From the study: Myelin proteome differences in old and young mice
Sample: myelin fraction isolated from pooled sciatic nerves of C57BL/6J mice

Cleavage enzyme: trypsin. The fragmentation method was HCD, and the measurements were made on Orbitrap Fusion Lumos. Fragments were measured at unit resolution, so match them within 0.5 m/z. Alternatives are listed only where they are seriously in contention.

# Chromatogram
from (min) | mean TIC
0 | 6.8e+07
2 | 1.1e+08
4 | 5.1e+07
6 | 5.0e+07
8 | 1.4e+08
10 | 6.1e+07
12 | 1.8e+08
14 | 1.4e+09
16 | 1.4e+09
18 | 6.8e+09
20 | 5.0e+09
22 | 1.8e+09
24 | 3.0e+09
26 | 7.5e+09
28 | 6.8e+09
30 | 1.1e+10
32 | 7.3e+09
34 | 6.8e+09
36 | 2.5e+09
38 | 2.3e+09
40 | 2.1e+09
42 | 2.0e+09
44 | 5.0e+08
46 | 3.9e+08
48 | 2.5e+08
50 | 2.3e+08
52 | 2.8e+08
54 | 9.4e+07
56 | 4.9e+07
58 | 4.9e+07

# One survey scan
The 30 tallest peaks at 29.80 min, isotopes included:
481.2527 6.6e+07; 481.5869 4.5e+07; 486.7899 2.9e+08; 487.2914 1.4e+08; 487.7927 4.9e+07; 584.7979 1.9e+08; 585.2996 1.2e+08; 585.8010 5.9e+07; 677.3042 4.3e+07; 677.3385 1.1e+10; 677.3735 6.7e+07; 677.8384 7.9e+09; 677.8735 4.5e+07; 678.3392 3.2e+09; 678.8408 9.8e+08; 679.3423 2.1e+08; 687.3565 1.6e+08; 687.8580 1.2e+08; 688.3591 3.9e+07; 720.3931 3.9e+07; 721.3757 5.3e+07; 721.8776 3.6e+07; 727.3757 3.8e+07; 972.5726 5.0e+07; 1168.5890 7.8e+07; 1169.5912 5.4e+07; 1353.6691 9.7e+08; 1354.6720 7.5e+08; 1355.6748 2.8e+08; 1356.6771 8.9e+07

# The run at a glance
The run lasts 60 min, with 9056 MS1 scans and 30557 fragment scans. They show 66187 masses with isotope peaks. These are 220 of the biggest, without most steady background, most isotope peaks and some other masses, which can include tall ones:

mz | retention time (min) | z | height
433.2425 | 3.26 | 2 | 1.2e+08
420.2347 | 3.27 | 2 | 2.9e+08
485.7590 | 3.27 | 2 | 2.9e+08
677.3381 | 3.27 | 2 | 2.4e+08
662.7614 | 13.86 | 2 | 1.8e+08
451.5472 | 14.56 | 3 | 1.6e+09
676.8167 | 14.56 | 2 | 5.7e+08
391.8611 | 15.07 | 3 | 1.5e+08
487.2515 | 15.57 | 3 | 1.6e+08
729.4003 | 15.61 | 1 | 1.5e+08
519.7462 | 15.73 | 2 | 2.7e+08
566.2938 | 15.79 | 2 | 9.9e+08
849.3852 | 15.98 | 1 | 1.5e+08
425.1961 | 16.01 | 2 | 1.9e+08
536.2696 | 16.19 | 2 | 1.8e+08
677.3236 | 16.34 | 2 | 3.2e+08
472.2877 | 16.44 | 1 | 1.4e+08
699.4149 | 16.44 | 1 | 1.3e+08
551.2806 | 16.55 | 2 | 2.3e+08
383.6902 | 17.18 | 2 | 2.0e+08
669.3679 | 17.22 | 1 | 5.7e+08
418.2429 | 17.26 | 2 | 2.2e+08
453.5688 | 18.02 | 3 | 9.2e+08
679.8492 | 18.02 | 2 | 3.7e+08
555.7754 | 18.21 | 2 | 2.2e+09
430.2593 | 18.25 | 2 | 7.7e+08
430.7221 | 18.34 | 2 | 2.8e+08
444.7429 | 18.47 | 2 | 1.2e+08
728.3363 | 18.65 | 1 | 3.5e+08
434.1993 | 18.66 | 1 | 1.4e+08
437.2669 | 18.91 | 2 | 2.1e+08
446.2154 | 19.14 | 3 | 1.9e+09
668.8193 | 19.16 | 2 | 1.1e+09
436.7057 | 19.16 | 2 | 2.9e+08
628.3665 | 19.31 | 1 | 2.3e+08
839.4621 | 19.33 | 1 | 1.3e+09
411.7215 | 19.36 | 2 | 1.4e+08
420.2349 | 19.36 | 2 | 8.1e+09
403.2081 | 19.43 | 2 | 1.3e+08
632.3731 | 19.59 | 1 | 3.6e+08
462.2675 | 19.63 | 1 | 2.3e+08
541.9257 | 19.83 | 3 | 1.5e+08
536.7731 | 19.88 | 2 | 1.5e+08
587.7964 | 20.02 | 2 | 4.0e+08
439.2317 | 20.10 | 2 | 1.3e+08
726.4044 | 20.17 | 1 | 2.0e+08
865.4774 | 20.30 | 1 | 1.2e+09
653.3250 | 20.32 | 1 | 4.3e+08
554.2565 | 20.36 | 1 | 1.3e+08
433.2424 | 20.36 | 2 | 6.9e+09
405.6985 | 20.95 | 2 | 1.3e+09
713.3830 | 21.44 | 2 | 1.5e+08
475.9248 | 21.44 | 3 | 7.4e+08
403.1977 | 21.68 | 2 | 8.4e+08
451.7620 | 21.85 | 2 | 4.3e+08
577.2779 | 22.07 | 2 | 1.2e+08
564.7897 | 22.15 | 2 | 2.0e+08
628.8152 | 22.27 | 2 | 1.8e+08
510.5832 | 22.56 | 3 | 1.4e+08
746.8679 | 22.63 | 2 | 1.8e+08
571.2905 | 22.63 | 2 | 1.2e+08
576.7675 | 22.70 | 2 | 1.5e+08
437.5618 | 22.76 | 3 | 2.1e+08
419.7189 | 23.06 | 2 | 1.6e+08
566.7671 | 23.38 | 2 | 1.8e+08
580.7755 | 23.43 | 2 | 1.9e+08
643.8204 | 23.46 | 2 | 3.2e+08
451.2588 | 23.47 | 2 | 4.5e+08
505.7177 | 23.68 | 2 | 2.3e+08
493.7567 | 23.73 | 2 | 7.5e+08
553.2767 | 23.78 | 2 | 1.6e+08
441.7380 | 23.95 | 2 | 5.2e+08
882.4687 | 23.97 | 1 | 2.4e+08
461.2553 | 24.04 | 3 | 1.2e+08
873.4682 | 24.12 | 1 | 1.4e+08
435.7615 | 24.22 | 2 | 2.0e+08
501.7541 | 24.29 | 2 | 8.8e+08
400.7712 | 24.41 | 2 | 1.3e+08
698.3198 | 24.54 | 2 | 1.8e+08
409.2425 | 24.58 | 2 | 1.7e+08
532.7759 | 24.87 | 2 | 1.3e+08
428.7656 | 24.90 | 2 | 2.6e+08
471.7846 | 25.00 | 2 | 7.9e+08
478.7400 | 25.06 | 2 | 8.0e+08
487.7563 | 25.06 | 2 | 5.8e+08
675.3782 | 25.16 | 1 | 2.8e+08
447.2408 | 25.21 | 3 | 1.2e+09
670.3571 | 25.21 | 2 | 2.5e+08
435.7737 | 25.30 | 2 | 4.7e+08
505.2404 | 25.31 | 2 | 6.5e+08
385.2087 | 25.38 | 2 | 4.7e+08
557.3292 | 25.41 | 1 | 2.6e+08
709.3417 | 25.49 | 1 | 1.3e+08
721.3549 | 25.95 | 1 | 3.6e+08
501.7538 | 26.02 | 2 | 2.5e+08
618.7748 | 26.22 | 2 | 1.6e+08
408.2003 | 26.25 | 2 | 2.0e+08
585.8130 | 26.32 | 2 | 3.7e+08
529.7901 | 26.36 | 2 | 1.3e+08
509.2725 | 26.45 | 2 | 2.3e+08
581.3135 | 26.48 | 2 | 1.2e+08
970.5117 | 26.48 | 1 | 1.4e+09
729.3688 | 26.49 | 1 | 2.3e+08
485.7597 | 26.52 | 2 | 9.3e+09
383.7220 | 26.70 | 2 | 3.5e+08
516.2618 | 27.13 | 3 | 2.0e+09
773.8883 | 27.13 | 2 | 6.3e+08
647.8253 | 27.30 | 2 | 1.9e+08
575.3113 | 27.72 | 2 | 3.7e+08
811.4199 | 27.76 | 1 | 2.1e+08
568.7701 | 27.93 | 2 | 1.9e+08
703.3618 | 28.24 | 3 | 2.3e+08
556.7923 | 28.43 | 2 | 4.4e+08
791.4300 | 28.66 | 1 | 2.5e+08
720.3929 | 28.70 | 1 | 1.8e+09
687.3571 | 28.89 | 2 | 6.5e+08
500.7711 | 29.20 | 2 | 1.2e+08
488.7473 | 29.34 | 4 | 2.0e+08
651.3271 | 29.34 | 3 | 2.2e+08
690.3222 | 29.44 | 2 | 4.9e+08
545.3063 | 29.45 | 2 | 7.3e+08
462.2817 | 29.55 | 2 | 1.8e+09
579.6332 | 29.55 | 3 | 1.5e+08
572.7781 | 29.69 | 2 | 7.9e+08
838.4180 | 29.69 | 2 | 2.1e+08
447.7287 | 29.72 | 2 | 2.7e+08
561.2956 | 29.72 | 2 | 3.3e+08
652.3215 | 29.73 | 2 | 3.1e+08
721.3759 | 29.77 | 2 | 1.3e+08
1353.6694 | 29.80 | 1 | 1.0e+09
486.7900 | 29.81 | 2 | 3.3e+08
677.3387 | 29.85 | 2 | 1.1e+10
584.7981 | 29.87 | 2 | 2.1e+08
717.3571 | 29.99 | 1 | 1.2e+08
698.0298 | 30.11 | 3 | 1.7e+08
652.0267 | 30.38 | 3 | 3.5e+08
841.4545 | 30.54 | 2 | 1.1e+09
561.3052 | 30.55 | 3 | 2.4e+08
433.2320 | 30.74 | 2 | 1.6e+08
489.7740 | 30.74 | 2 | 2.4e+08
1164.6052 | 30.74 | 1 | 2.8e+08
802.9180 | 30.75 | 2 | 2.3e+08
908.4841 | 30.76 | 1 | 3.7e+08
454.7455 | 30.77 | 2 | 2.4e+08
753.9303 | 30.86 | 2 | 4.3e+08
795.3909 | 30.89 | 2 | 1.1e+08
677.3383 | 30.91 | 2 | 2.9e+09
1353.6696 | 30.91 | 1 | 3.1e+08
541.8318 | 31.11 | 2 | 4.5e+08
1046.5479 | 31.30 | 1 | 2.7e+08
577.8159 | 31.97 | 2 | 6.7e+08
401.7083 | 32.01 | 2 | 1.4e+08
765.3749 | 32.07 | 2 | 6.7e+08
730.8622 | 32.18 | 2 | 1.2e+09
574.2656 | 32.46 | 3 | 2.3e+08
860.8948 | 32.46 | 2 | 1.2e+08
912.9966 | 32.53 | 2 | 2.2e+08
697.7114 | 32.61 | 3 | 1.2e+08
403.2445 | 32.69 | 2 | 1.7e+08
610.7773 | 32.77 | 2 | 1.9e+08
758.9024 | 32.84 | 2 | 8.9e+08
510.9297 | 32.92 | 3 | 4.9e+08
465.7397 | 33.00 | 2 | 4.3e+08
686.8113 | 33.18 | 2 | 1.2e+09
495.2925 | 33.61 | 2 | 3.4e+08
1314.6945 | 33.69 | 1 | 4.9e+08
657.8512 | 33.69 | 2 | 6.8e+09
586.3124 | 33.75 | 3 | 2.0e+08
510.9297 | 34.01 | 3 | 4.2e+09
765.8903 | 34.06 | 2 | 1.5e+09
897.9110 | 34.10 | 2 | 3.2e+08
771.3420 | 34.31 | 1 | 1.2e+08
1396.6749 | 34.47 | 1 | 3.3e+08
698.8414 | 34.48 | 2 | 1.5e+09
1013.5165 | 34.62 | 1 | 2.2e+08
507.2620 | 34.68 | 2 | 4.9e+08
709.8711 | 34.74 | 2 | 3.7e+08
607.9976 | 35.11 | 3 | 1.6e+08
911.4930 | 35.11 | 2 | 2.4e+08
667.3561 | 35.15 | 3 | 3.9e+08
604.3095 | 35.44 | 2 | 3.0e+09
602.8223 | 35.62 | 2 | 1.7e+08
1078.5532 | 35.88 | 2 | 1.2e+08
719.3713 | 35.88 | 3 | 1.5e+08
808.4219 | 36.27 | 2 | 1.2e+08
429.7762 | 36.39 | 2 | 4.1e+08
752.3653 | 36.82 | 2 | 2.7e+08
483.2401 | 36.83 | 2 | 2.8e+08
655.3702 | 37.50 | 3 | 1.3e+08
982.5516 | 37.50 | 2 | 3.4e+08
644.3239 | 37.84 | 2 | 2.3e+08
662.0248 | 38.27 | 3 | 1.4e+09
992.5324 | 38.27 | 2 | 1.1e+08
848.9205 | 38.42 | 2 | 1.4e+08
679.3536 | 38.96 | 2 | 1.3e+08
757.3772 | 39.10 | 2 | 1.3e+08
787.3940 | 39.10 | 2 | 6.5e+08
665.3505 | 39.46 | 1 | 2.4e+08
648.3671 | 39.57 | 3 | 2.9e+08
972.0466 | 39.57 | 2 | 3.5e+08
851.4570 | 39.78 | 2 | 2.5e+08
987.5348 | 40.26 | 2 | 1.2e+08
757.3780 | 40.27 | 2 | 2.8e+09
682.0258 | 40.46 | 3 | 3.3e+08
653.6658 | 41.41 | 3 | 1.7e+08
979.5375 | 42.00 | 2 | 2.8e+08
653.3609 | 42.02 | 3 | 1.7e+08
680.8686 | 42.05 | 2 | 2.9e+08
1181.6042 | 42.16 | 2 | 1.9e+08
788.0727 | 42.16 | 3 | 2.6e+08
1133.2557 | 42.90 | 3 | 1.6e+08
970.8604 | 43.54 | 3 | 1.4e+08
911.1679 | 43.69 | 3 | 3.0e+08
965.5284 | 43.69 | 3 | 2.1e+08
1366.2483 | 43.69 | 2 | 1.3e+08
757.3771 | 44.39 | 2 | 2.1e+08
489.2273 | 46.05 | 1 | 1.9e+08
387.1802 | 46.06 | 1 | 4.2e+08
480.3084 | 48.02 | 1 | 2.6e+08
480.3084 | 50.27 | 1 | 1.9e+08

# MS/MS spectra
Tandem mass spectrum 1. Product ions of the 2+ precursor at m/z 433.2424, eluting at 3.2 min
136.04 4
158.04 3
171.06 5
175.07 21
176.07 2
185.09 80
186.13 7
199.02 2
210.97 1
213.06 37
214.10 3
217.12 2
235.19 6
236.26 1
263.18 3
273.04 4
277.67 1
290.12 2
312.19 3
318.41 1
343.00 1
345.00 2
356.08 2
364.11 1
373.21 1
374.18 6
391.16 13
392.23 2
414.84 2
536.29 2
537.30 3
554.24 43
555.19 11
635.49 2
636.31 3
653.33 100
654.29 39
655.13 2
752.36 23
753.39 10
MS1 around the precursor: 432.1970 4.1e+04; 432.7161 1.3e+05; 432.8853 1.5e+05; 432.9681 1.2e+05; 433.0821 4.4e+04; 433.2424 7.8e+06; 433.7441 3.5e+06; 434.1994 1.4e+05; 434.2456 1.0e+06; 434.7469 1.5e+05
Putative peptide: VLVESYR
Certainty: likely, 80%
Matched peaks: {"y1": 175.07, "y4": 554.24, "y5": 653.33, "b2": 213.06, "b3": 312.19, "y1-NH3": 158.04, "y4-H2O": 536.29, "y4-NH3": 537.30, "y5-NH3": 636.31, "a2": 185.09, "immonium Y": 136.04, "y4 M+1": 555.19, "y5 M+1": 654.29}

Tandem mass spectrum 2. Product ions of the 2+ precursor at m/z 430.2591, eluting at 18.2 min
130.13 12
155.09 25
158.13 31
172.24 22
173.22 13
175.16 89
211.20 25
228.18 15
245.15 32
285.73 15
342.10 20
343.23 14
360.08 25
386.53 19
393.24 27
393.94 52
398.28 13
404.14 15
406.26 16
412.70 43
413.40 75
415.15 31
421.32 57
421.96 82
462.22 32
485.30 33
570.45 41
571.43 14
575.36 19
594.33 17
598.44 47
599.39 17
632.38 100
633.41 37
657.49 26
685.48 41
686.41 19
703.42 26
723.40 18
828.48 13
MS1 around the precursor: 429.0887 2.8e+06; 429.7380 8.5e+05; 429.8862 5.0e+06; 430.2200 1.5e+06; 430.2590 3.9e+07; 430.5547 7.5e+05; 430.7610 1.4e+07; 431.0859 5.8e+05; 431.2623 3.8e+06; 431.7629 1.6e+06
Putative peptide: RAIGSLSR
Certainty: near certain, 98%
Matched peaks: {"y1": 175.16, "y4": 462.22, "y6": 632.38, "y7": 703.42, "b2": 228.18, "b4": 398.28, "b5": 485.30, "b6": 598.44, "b7": 685.48, "y1-NH3": 158.13, "y2-NH3": 245.15, "b2-NH3": 211.20, "p-H2O^2": 421.32, "b6 M+1": 599.39, "y6 M+1": 633.41}

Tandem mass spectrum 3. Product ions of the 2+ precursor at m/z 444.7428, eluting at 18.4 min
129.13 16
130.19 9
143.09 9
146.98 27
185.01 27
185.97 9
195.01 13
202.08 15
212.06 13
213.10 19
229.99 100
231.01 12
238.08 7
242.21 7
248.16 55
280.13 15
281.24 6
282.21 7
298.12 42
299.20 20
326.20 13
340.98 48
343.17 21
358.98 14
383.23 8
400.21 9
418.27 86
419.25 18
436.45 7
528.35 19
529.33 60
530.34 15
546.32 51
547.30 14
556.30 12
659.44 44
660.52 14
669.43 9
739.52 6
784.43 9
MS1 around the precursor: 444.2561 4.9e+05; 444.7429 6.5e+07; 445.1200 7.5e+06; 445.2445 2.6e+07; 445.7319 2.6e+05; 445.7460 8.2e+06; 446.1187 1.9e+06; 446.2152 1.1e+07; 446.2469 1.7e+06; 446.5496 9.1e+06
Putative peptide: DNIQGITK
Certainty: very likely, 90%
Other possibilities: TQIQEAAK (long shot, 5%)
Matched peaks for the first candidate: {"y1": 146.98, "y2": 248.16, "y4": 418.27, "y5": 546.32, "y6": 659.44, "b2": 229.99, "b3": 343.17, "y1-H2O": 129.13, "y4-H2O": 400.21, "y5-NH3": 529.33, "b2-H2O": 212.06, "b2-NH3": 213.10, "b3-NH3": 326.20, "a2": 202.08, "y5-H2O or b5": 528.35, "p-NH3^2": 436.45, "y4 M+1": 419.25, "y5-NH3 M+1": 530.34, "y5 M+1": 547.30, "y6 M+1": 660.52}

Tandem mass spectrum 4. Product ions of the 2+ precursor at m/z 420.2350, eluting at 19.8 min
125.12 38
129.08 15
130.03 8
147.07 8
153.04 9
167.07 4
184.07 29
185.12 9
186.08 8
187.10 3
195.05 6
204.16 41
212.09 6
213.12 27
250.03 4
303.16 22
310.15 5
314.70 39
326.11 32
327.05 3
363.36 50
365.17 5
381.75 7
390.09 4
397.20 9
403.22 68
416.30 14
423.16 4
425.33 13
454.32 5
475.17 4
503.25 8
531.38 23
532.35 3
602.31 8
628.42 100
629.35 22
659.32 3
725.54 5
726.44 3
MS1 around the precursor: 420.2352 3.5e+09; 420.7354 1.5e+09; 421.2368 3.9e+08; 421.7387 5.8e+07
Putative peptide: NPPDIVGK
Certainty: near certain, 99%
Matched peaks: {"y1": 147.07, "y2": 204.16, "y3": 303.16, "y4": 416.30, "y5": 531.38, "y6": 628.42, "y6^2": 314.70, "y7": 725.54, "y7^2": 363.36, "b2": 212.09, "y1-H2O": 129.08, "b2-NH3": 195.05, "a2": 184.07, "y5 M+1": 532.35, "y6 M+1": 629.35}

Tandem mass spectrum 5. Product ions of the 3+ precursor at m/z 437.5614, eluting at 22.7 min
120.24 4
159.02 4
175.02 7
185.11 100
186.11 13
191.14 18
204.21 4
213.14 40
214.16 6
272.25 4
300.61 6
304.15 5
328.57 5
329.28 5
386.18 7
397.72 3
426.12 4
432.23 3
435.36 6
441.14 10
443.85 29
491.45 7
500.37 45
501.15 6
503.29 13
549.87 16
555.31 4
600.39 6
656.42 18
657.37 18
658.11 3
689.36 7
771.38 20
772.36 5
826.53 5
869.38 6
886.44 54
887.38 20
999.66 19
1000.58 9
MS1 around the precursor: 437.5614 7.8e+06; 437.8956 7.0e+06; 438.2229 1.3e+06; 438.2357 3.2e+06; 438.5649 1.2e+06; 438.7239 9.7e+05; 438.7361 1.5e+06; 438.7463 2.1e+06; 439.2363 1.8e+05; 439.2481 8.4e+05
Putative peptide: VLVLDDTNHER
Certainty: near certain, 99%
Matched peaks: {"y1": 175.02, "y2": 304.15, "y3": 441.14, "y4": 555.31, "y5": 656.42, "y6": 771.38, "y6^2": 386.18, "y7": 886.44, "y7^2": 443.85, "y8": 999.66, "y8^2": 500.37, "y9^2": 549.87, "b2": 213.14, "y7-NH3": 869.38, "y8-H2O^2": 491.45, "a2": 185.11, "y6 M+1": 772.36, "y7 M+1": 887.38, "y8 M+1": 1000.58}

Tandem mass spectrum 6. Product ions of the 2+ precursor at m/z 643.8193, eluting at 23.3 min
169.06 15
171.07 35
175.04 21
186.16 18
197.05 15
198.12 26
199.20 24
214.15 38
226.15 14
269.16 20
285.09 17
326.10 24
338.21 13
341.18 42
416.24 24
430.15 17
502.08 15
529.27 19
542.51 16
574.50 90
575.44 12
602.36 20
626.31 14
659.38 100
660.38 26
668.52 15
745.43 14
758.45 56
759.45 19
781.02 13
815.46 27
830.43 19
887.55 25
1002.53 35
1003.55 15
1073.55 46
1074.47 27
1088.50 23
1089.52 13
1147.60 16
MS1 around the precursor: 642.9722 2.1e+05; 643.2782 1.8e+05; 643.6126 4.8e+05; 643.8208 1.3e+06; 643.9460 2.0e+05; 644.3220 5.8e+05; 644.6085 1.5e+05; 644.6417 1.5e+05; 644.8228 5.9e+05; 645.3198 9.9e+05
Putative peptide: VNADEVGGEALGR
Certainty: near certain, 99%
Matched peaks: {"y1": 175.04, "y4": 416.24, "y6": 602.36, "y7": 659.38, "y8": 758.45, "y9": 887.55, "y10": 1002.53, "y11": 1073.55, "b2": 214.15, "b3": 285.09, "b5": 529.27, "b2-NH3": 197.05, "a2": 186.16, "y7 M+1": 660.38, "y8 M+1": 759.45, "y10 M+1": 1003.55, "y11 M+1": 1074.47}

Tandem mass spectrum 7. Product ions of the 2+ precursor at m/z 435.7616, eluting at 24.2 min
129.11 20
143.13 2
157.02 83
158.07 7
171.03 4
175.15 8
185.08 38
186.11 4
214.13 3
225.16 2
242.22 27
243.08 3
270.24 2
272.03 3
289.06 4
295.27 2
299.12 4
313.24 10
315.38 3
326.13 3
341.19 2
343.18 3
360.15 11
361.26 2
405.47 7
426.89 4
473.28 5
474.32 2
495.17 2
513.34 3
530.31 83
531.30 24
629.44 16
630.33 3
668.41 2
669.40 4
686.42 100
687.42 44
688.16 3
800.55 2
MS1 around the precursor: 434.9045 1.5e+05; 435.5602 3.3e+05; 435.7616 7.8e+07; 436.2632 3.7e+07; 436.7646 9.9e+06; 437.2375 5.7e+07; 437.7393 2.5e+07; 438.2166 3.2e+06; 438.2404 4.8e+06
Putative peptide: ALGVGLANR
Certainty: near certain, 99%
Matched peaks: {"y1": 175.15, "y2": 289.06, "y3": 360.15, "y4": 473.28, "y5": 530.31, "y6": 629.44, "y6^2": 315.38, "y7": 686.42, "b2": 185.08, "b3": 242.22, "b4": 341.19, "y3-NH3": 343.18, "y5-NH3": 513.34, "y7-NH3": 669.40, "b3-NH3": 225.16, "a3": 214.13, "a4": 313.24, "a2 or y1-H2O": 157.02, "p-H2O^2": 426.89, "y3 M+1": 361.26, "y4 M+1": 474.32, "y5 M+1": 531.30, "y6 M+1": 630.33, "y7 M+1": 687.42}

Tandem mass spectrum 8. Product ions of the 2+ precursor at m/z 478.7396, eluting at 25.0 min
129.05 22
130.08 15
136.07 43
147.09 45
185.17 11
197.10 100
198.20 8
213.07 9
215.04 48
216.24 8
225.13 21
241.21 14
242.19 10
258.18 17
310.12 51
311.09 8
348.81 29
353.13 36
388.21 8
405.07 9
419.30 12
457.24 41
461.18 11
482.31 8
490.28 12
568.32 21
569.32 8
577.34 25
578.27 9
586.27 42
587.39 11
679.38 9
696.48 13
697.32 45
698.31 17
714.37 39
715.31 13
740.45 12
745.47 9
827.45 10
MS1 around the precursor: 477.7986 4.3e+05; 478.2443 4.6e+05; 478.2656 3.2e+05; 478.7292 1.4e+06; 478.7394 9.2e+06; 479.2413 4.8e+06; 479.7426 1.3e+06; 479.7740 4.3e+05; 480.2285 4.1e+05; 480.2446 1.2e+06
Putative peptide: ELQEFYK
Certainty: near certain, 99%
Matched peaks: {"y1": 147.09, "y2": 310.12, "y3": 457.24, "y4": 586.27, "y5": 714.37, "y6": 827.45, "y1-H2O": 129.05, "y5-NH3": 697.32, "b2-H2O": 225.13, "b3-H2O": 353.13, "a2": 215.04, "immonium Y": 136.07, "y4 M+1": 587.39, "y5-NH3 M+1": 698.31, "y5 M+1": 715.31}

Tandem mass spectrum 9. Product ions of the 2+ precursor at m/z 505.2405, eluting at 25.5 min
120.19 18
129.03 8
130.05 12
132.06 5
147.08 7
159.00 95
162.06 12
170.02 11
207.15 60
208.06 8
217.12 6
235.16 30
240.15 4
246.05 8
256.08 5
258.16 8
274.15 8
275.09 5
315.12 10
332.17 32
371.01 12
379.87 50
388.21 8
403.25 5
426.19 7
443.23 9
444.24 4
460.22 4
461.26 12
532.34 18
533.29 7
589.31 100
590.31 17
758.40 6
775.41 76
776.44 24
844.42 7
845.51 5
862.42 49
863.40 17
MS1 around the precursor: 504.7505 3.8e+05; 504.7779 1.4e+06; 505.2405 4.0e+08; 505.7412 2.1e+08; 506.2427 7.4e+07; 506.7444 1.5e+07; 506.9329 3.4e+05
Putative peptide: FSWGAEGQK
Certainty: near certain, 99%
Matched peaks: {"y1": 147.08, "y3": 332.17, "y4": 461.26, "y5": 532.34, "y6": 589.31, "y7": 775.41, "y7^2": 388.21, "y8": 862.42, "b2": 235.16, "b8": 863.40, "y1-H2O": 129.03, "y1-NH3": 130.05, "y2-NH3": 258.16, "y3-NH3": 315.12, "y4-H2O": 443.23, "y7-NH3": 758.40, "y8-H2O": 844.42, "b2-H2O": 217.12, "b3-H2O": 403.25, "b4-H2O": 460.22, "a2": 207.15, "immonium W": 159.00, "y5 M+1": 533.29, "y6 M+1": 590.31, "y7 M+1": 776.44, "y8-H2O M+1": 845.51}

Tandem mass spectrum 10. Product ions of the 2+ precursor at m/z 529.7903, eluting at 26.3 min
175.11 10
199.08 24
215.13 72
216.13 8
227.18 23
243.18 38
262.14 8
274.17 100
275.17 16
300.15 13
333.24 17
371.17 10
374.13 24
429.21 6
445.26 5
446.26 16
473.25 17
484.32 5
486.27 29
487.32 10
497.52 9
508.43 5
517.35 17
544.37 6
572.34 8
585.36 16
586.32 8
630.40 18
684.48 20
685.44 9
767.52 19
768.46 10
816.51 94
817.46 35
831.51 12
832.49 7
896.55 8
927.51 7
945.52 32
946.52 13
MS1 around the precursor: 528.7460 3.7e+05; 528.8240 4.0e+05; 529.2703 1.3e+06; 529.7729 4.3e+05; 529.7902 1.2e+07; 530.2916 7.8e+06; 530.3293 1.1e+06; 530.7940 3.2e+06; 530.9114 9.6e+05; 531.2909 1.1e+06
Putative peptide: LEGELALADK
Certainty: near certain, 99%
Matched peaks: {"y2": 262.14, "y3": 333.24, "y4": 446.26, "y5": 517.35, "y6": 630.40, "y8": 816.51, "y9": 945.52, "y9^2": 473.25, "b2": 243.18, "b3": 300.15, "b4": 429.21, "y9-H2O": 927.51, "a2": 215.13, "a6": 585.36, "y8 M+1": 817.46, "y9 M+1": 946.52}

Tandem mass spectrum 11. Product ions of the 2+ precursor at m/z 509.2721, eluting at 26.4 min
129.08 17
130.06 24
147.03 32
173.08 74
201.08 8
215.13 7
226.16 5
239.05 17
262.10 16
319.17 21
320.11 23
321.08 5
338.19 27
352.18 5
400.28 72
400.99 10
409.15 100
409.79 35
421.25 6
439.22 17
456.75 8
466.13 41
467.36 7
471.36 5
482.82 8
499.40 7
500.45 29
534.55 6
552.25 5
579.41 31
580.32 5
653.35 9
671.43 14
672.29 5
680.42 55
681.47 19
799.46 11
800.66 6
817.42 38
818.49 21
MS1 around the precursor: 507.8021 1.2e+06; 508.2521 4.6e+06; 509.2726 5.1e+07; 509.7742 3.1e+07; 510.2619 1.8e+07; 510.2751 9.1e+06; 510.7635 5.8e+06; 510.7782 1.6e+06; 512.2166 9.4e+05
Putative peptide: SLHTLFGDK
Certainty: near certain, 99%
Matched peaks: {"y1": 147.03, "y2": 262.10, "y3": 319.17, "y4": 466.13, "y5": 579.41, "y6": 680.42, "y7": 817.42, "y7^2": 409.15, "b2": 201.08, "b3": 338.19, "b4": 439.22, "b5": 552.25, "y1-H2O": 129.08, "y1-NH3": 130.06, "y7-H2O": 799.46, "y8-H2O^2": 456.75, "b3-H2O": 320.11, "b4-H2O": 421.25, "a2": 173.08, "a6": 671.43, "p-H2O^2": 500.45, "y5 M+1": 580.32, "y6 M+1": 681.47, "y7-H2O M+1": 800.66, "y7 M+1": 818.49}

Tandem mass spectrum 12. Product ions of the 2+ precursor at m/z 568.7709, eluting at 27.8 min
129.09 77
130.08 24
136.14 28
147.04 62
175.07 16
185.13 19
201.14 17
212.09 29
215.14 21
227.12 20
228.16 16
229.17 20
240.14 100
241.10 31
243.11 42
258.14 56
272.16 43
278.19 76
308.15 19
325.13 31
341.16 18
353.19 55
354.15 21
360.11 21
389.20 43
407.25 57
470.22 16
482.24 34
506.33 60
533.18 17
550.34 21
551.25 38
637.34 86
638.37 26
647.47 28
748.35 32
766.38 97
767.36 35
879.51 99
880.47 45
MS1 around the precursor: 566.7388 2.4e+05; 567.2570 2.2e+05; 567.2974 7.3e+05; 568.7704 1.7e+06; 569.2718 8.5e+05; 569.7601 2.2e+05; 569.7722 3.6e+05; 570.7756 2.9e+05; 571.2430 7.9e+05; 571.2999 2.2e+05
Putative peptide: EQLEMVEMK
Certainty: near certain, 99%
Matched peaks: {"y1": 147.04, "y2": 278.19, "y3": 407.25, "y4": 506.33, "y5": 637.34, "y6": 766.38, "y7": 879.51, "b2": 258.14, "y1-H2O": 129.09, "b2-H2O": 240.14, "b3-H2O": 353.19, "b4-H2O": 482.24, "y5 M+1": 638.37, "y6 M+1": 767.36, "y7 M+1": 880.47}

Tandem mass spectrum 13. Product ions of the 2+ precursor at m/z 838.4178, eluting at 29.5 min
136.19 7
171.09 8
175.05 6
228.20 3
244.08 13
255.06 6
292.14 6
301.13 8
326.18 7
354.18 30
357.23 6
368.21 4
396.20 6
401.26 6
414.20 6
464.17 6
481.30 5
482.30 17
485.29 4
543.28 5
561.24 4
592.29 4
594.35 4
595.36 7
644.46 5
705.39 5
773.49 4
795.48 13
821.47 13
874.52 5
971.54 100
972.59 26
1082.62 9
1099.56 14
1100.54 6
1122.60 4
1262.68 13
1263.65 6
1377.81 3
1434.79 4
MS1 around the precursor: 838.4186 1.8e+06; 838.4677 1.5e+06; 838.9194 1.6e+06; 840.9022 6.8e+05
Putative peptide: IGAGDYQPTEQDILR
Certainty: near certain, 99%
Matched peaks: {"y1": 175.05, "y3": 401.26, "y5": 644.46, "y6": 773.49, "y7": 874.52, "y8": 971.54, "y9": 1099.56, "y10": 1262.68, "y12": 1434.79, "b2": 171.09, "b5": 414.20, "b7": 705.39, "y9-NH3": 1082.62, "b5-H2O": 396.20, "immonium Y": 136.19, "y8 M+1": 972.59, "y9 M+1": 1100.54, "y10 M+1": 1263.65}

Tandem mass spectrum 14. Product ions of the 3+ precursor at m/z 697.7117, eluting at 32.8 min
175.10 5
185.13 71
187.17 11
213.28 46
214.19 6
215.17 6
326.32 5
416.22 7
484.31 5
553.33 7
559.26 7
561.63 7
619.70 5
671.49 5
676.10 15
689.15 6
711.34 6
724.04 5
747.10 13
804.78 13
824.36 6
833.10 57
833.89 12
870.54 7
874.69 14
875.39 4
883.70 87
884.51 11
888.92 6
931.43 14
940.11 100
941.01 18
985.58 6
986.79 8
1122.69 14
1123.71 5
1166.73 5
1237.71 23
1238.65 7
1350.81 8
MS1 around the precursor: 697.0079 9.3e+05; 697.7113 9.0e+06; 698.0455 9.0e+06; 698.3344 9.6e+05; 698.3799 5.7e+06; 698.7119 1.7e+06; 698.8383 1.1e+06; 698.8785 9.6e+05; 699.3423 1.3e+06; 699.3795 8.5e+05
Putative peptide: IVITGDAALDHDQALAQAIR
Certainty: near certain, 99%
Matched peaks: {"y1": 175.10, "y6": 671.49, "y8": 870.54, "y9": 985.58, "y10": 1122.69, "y11": 1237.71, "y11^2": 619.70, "y12": 1350.81, "y12^2": 676.10, "y14^2": 747.10, "y15^2": 804.78, "y16^2": 833.10, "y17^2": 883.70, "y18^2": 940.11, "b2": 213.28, "b3": 326.32, "b5": 484.31, "y17-H2O^2": 874.69, "a2": 185.13, "y18-H2O^2 or y18-NH3^2": 931.43, "y10 M+1": 1123.71, "y11 M+1": 1238.65}

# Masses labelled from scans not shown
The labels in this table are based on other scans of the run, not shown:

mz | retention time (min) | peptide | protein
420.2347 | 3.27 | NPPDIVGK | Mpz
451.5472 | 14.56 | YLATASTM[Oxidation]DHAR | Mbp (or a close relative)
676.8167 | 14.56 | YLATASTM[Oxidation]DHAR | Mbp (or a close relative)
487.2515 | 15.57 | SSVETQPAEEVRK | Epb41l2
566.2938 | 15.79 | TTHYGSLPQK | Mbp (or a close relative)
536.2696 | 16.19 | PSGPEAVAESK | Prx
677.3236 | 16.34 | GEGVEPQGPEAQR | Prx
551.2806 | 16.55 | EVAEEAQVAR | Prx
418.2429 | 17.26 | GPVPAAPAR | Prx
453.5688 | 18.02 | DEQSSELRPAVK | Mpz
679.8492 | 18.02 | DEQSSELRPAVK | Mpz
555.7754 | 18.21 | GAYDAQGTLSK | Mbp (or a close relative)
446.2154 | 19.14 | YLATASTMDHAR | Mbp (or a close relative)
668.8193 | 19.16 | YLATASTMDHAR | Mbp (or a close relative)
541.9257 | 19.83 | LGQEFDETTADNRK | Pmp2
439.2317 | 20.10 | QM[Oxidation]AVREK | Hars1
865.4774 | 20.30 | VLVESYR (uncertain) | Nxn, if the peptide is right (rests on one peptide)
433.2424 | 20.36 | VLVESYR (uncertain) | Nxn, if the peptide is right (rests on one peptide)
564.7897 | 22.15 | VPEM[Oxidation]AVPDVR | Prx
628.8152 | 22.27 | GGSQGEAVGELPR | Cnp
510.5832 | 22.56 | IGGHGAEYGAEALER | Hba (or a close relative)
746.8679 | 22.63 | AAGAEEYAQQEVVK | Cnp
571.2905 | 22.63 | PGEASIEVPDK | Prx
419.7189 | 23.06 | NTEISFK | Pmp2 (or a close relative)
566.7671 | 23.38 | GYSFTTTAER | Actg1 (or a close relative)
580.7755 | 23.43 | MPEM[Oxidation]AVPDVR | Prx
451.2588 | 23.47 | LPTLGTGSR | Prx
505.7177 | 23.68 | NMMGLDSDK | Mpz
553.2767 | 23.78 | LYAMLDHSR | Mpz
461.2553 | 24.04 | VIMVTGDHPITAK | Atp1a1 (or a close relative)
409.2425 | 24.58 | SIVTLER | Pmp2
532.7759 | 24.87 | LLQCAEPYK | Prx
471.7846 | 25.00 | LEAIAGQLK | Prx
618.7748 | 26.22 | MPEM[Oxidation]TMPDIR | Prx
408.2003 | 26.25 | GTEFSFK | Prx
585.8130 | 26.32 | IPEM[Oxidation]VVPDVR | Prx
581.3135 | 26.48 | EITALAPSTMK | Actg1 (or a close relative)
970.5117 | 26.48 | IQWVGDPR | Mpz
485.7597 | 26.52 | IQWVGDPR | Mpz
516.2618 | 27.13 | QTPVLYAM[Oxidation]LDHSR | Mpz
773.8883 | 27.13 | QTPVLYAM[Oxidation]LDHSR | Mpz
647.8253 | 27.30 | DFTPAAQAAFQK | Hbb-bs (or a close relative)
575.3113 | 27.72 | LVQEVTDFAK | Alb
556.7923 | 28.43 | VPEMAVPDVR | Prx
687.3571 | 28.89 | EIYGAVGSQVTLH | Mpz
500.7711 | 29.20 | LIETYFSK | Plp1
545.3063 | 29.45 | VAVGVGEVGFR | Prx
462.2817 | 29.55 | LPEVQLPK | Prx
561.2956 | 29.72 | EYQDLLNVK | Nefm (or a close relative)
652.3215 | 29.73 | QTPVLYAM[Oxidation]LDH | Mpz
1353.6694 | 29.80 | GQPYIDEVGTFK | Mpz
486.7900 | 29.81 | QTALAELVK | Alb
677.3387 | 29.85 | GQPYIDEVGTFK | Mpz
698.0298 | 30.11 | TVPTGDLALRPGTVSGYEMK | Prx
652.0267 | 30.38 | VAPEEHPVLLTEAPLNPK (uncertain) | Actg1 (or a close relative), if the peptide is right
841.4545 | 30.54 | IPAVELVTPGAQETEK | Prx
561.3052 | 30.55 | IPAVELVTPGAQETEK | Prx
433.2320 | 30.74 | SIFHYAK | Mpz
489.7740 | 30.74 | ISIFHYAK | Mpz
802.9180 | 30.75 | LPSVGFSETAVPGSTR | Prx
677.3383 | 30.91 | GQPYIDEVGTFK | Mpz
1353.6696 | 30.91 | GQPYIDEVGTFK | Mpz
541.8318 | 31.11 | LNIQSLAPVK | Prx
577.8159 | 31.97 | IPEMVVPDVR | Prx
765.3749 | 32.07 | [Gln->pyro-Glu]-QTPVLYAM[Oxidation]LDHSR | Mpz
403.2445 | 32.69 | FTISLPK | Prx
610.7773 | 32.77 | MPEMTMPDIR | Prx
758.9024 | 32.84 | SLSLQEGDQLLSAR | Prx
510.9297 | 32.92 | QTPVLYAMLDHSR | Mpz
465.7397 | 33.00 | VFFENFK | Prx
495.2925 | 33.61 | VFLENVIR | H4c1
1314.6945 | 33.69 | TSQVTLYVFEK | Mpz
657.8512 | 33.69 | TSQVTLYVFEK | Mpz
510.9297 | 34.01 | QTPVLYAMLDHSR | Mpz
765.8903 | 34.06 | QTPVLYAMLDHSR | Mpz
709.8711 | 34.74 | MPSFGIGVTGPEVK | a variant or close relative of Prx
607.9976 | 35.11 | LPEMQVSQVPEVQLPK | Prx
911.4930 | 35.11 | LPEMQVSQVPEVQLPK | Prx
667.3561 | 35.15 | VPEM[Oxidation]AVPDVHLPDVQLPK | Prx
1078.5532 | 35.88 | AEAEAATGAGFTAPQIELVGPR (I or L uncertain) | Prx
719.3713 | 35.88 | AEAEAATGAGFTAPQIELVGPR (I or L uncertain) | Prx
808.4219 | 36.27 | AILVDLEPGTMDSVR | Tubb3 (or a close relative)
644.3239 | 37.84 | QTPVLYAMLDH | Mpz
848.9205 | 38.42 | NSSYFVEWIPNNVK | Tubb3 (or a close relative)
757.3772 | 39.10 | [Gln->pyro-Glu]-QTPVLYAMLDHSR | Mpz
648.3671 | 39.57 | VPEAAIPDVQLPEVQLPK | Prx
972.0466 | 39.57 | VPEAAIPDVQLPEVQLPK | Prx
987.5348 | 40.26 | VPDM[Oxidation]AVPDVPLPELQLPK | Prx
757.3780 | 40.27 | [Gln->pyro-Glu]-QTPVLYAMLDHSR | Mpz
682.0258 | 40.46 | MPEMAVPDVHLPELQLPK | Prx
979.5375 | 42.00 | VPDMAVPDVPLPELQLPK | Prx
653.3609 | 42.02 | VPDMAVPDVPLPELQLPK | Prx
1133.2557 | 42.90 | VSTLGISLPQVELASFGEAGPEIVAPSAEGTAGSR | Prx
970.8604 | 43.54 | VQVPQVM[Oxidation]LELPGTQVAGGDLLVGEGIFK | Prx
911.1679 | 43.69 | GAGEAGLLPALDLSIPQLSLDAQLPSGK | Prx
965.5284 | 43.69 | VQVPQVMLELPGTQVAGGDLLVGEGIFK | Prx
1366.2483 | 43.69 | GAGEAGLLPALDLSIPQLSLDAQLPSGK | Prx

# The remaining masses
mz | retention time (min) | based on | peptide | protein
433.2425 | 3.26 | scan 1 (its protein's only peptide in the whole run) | VLVESYR (uncertain) | Nxn, if the peptide is right (rests on one peptide)
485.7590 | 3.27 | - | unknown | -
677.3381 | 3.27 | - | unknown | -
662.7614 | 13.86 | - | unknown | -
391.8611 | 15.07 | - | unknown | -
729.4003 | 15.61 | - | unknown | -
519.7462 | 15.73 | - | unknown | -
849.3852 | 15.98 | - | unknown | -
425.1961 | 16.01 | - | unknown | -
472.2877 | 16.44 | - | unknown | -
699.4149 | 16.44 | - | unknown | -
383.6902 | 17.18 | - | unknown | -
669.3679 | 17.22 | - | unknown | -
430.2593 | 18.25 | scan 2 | RAIGSLSR | Hadha
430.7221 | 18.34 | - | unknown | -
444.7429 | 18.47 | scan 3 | DNIQGITK | H4c1
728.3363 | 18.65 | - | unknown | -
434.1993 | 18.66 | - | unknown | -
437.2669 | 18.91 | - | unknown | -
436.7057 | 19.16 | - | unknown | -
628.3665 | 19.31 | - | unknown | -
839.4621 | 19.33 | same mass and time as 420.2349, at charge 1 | NPPDIVGK | Mpz
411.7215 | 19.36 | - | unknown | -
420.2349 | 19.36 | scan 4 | NPPDIVGK | Mpz
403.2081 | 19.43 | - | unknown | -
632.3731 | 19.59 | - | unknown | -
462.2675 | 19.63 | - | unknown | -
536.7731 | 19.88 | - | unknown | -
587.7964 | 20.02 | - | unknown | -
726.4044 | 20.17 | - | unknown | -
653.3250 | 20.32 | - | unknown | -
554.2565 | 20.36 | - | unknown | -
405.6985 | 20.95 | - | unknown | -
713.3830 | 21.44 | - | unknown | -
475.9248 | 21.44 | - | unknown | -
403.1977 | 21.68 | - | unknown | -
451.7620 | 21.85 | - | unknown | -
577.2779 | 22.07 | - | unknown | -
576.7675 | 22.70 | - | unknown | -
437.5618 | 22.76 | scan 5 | VLVLDDTNHER | Cnp
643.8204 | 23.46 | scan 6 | VNADEVGGEALGR | Hbb-bs
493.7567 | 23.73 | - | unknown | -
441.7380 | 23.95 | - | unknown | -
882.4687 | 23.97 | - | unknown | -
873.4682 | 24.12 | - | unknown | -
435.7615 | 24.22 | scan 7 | ALGVGLANR | Pmp2
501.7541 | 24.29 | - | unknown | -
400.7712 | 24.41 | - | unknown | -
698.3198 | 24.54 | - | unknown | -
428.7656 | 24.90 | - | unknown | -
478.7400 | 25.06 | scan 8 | ELQEFYK | Cd9
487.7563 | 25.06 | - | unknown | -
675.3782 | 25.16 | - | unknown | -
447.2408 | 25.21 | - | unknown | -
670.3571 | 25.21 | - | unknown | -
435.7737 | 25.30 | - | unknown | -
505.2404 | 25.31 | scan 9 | FSWGAEGQK | Mbp (or a close relative)
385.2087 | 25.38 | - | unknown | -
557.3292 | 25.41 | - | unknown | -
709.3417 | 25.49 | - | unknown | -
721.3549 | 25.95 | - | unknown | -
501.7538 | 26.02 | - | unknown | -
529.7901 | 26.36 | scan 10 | LEGELALADK | Ahnak2
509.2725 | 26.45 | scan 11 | SLHTLFGDK | Alb
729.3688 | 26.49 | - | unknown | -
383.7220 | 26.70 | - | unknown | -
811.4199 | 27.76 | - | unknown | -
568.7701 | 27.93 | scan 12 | EQLEMVEMK | Prx
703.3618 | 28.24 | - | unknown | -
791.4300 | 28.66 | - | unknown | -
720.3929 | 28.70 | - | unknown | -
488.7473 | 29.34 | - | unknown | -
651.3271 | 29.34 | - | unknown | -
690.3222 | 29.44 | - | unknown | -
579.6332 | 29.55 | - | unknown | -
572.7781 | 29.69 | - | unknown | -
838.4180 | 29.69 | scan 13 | IGAGDYQPTEQDILR | Gnao1
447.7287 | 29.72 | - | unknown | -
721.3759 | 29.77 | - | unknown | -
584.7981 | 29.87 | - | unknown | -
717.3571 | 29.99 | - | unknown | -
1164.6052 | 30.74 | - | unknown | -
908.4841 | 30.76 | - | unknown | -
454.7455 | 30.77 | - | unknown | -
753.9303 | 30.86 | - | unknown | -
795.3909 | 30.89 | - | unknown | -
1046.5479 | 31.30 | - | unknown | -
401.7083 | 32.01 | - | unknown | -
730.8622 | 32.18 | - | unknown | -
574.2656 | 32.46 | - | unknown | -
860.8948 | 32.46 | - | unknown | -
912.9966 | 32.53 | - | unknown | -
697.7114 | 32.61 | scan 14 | IVITGDAALDHDQALAQAIR | Epb41l2
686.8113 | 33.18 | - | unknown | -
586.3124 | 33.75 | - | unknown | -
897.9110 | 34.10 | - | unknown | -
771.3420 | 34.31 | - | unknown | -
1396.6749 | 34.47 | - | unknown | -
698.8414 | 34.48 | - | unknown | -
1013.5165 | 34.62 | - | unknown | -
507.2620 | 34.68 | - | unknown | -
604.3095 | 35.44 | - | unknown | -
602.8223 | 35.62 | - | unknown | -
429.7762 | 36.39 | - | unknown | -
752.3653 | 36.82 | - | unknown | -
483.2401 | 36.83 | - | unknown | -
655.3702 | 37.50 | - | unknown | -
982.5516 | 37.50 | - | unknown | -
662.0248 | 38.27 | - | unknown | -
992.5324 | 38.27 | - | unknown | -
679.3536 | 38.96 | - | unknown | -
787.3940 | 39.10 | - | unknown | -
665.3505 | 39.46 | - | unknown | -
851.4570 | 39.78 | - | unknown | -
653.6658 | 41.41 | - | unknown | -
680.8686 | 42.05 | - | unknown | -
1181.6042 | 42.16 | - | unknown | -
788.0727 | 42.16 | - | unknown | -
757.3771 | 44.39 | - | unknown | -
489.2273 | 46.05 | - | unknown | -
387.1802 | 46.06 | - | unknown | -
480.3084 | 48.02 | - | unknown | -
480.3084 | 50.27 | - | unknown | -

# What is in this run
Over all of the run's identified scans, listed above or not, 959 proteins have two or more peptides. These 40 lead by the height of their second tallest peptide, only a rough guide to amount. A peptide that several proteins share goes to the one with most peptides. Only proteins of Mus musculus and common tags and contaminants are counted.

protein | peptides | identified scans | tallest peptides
Myelin protein P0 (Mpz, A0A5F8MPM4) | 54 | 407 | 1.1e+10 9.3e+09 8.1e+09
Isoform 4 of Myelin basic protein (Mbp, P04370-4) | 26 | 116 | 3.1e+09 2.2e+09 2.1e+09
Periaxin (Prx, O55103) | 152 | 472 | 1.8e+09 1.1e+09 8.9e+08
Albumin (Alb, P07724) | 24 | 39 | 3.7e+08 3.3e+08 2.8e+08
Beta-globin (Hbb-bs, A8DUK4) | 14 | 29 | 3.2e+08 2.3e+08 1.9e+08
2',3'-cyclic-nucleotide 3'-phosphodiesterase (Cnp, P16330) | 30 | 48 | 2.4e+08 2.1e+08 1.8e+08
Actin, cytoplasmic 2 (Actg1, P63260) | 32 | 70 | 3.5e+08 2.0e+08 1.8e+08
Myelin P2 protein (Pmp2, P24526) | 11 | 18 | 2.0e+08 1.7e+08 1.6e+08
Tubulin alpha-1A chain (Tuba1a, P68369) (or a close relative) | 23 | 58 | 2.2e+08 1.4e+08 1.3e+08
Tubulin beta-3 chain (Tubb3, Q9ERD7) | 27 | 41 | 2.0e+08 1.4e+08 1.2e+08
Band 4.1-like protein 2 (Epb41l2, O70318) | 62 | 95 | 1.6e+08 1.2e+08 9.4e+07
Histone H4 (H4c1, P62806) | 8 | 13 | 3.4e+08 1.2e+08 8.8e+07
Sodium/potassium-transporting ATPase subunit alpha-1 (Atp1a1, Q8VDN2) | 49 | 69 | 1.2e+08 1.1e+08 1.1e+08
Hemoglobin subunit alpha (Hba, P01942) | 7 | 11 | 1.4e+08 1.1e+08 8.2e+07
Neurofilament medium polypeptide (Nefm, P08553) | 47 | 65 | 3.3e+08 1.0e+08 6.4e+07
Vimentin (Vim, P20152) | 31 | 48 | 9.6e+07 9.6e+07 8.0e+07
Trypsin (P00761, Sus scrofa), a common contaminant | 9 | 14 | 5.3e+08 9.5e+07 4.6e+07
Neurofilament light polypeptide (Nefl, P08551) | 40 | 67 | 1.0e+08 9.3e+07 9.2e+07
Histone H2B type 1-C/E/G (H2bc4, Q6ZWY9) (or a close relative) | 5 | 11 | 9.7e+07 7.6e+07 5.0e+07
Sodium/potassium-transporting ATPase subunit beta-1 (Atp1b1, P14094) | 6 | 9 | 1.1e+08 7.6e+07 6.1e+07
N(G),N(G)-dimethylarginine dimethylaminohydrolase 1 (Ddah1, Q9CWS0) | 15 | 20 | 8.6e+07 7.4e+07 5.7e+07
Calmodulin-1 (Calm1, P0DP26) | 9 | 14 | 9.4e+07 7.2e+07 6.1e+07
Ubiquitin-ribosomal protein eS31 fusion protein (Rps27a, P62983) (or a close relative) | 4 | 4 | 7.3e+07 6.4e+07 1.3e+07
ATP synthase F(1) complex catalytic subunit beta, mitochondrial (Atp5f1b, P56480) | 25 | 43 | 9.0e+07 6.2e+07 5.2e+07
Synaptic vesicle membrane protein VAT-1 homolog-like (Vat1l, Q80TB8) | 19 | 24 | 6.9e+07 6.1e+07 2.3e+07
Sodium/potassium-transporting ATPase subunit alpha-3 (Atp1a3, Q6PIC6) | 21 | 25 | 6.7e+07 5.8e+07 3.6e+07
Tubulin beta-2A chain (Tubb2a, Q7TMM9) | 14 | 24 | 9.5e+07 5.7e+07 3.5e+07
AHNAK nucleoprotein 2 (Ahnak2, A0A7N9VR94) | 36 | 46 | 1.3e+08 5.5e+07 2.8e+07
Myelin proteolipid protein (Plp1, P60202) | 5 | 9 | 1.2e+08 4.9e+07 2.6e+07
Cell adhesion molecule 4 (Cadm4, Q8R464) | 14 | 20 | 7.9e+07 4.8e+07 2.6e+07
ATP synthase F(1) complex subunit alpha, mitochondrial (Atp5f1a, Q03265) | 21 | 26 | 7.1e+07 4.7e+07 4.1e+07
Protease 1 (P15636, Achromobacter lyticus), a common contaminant | 10 | 17 | 6.8e+07 4.6e+07 1.9e+07
AHNAK nucleoprotein (Ahnak, E9Q616) | 134 | 149 | 5.8e+07 4.5e+07 3.7e+07
ADP/ATP translocase 2 (Slc25a5, P51881) | 17 | 20 | 6.9e+07 4.4e+07 3.3e+07
Collagen alpha-2(I) chain (Col1a2, Q01149) | 16 | 17 | 5.6e+07 4.4e+07 3.3e+07
14-3-3 protein epsilon (Ywhae, P62259) | 13 | 16 | 5.8e+07 4.4e+07 1.8e+07
Collagen alpha-1(III) chain (Col3a1, P08121) | 9 | 9 | 4.8e+07 4.3e+07 4.0e+07
Peptidyl-prolyl cis-trans isomerase A (Ppia, P17742) | 7 | 11 | 4.1e+07 4.1e+07 2.9e+07
Histone H3.3 (H3-3a, P84244) (or a close relative) | 3 | 3 | 1.2e+08 4.1e+07 1.8e+07
Annexin A2 (Anxa2, P07356) | 17 | 22 | 5.0e+07 4.0e+07 3.1e+07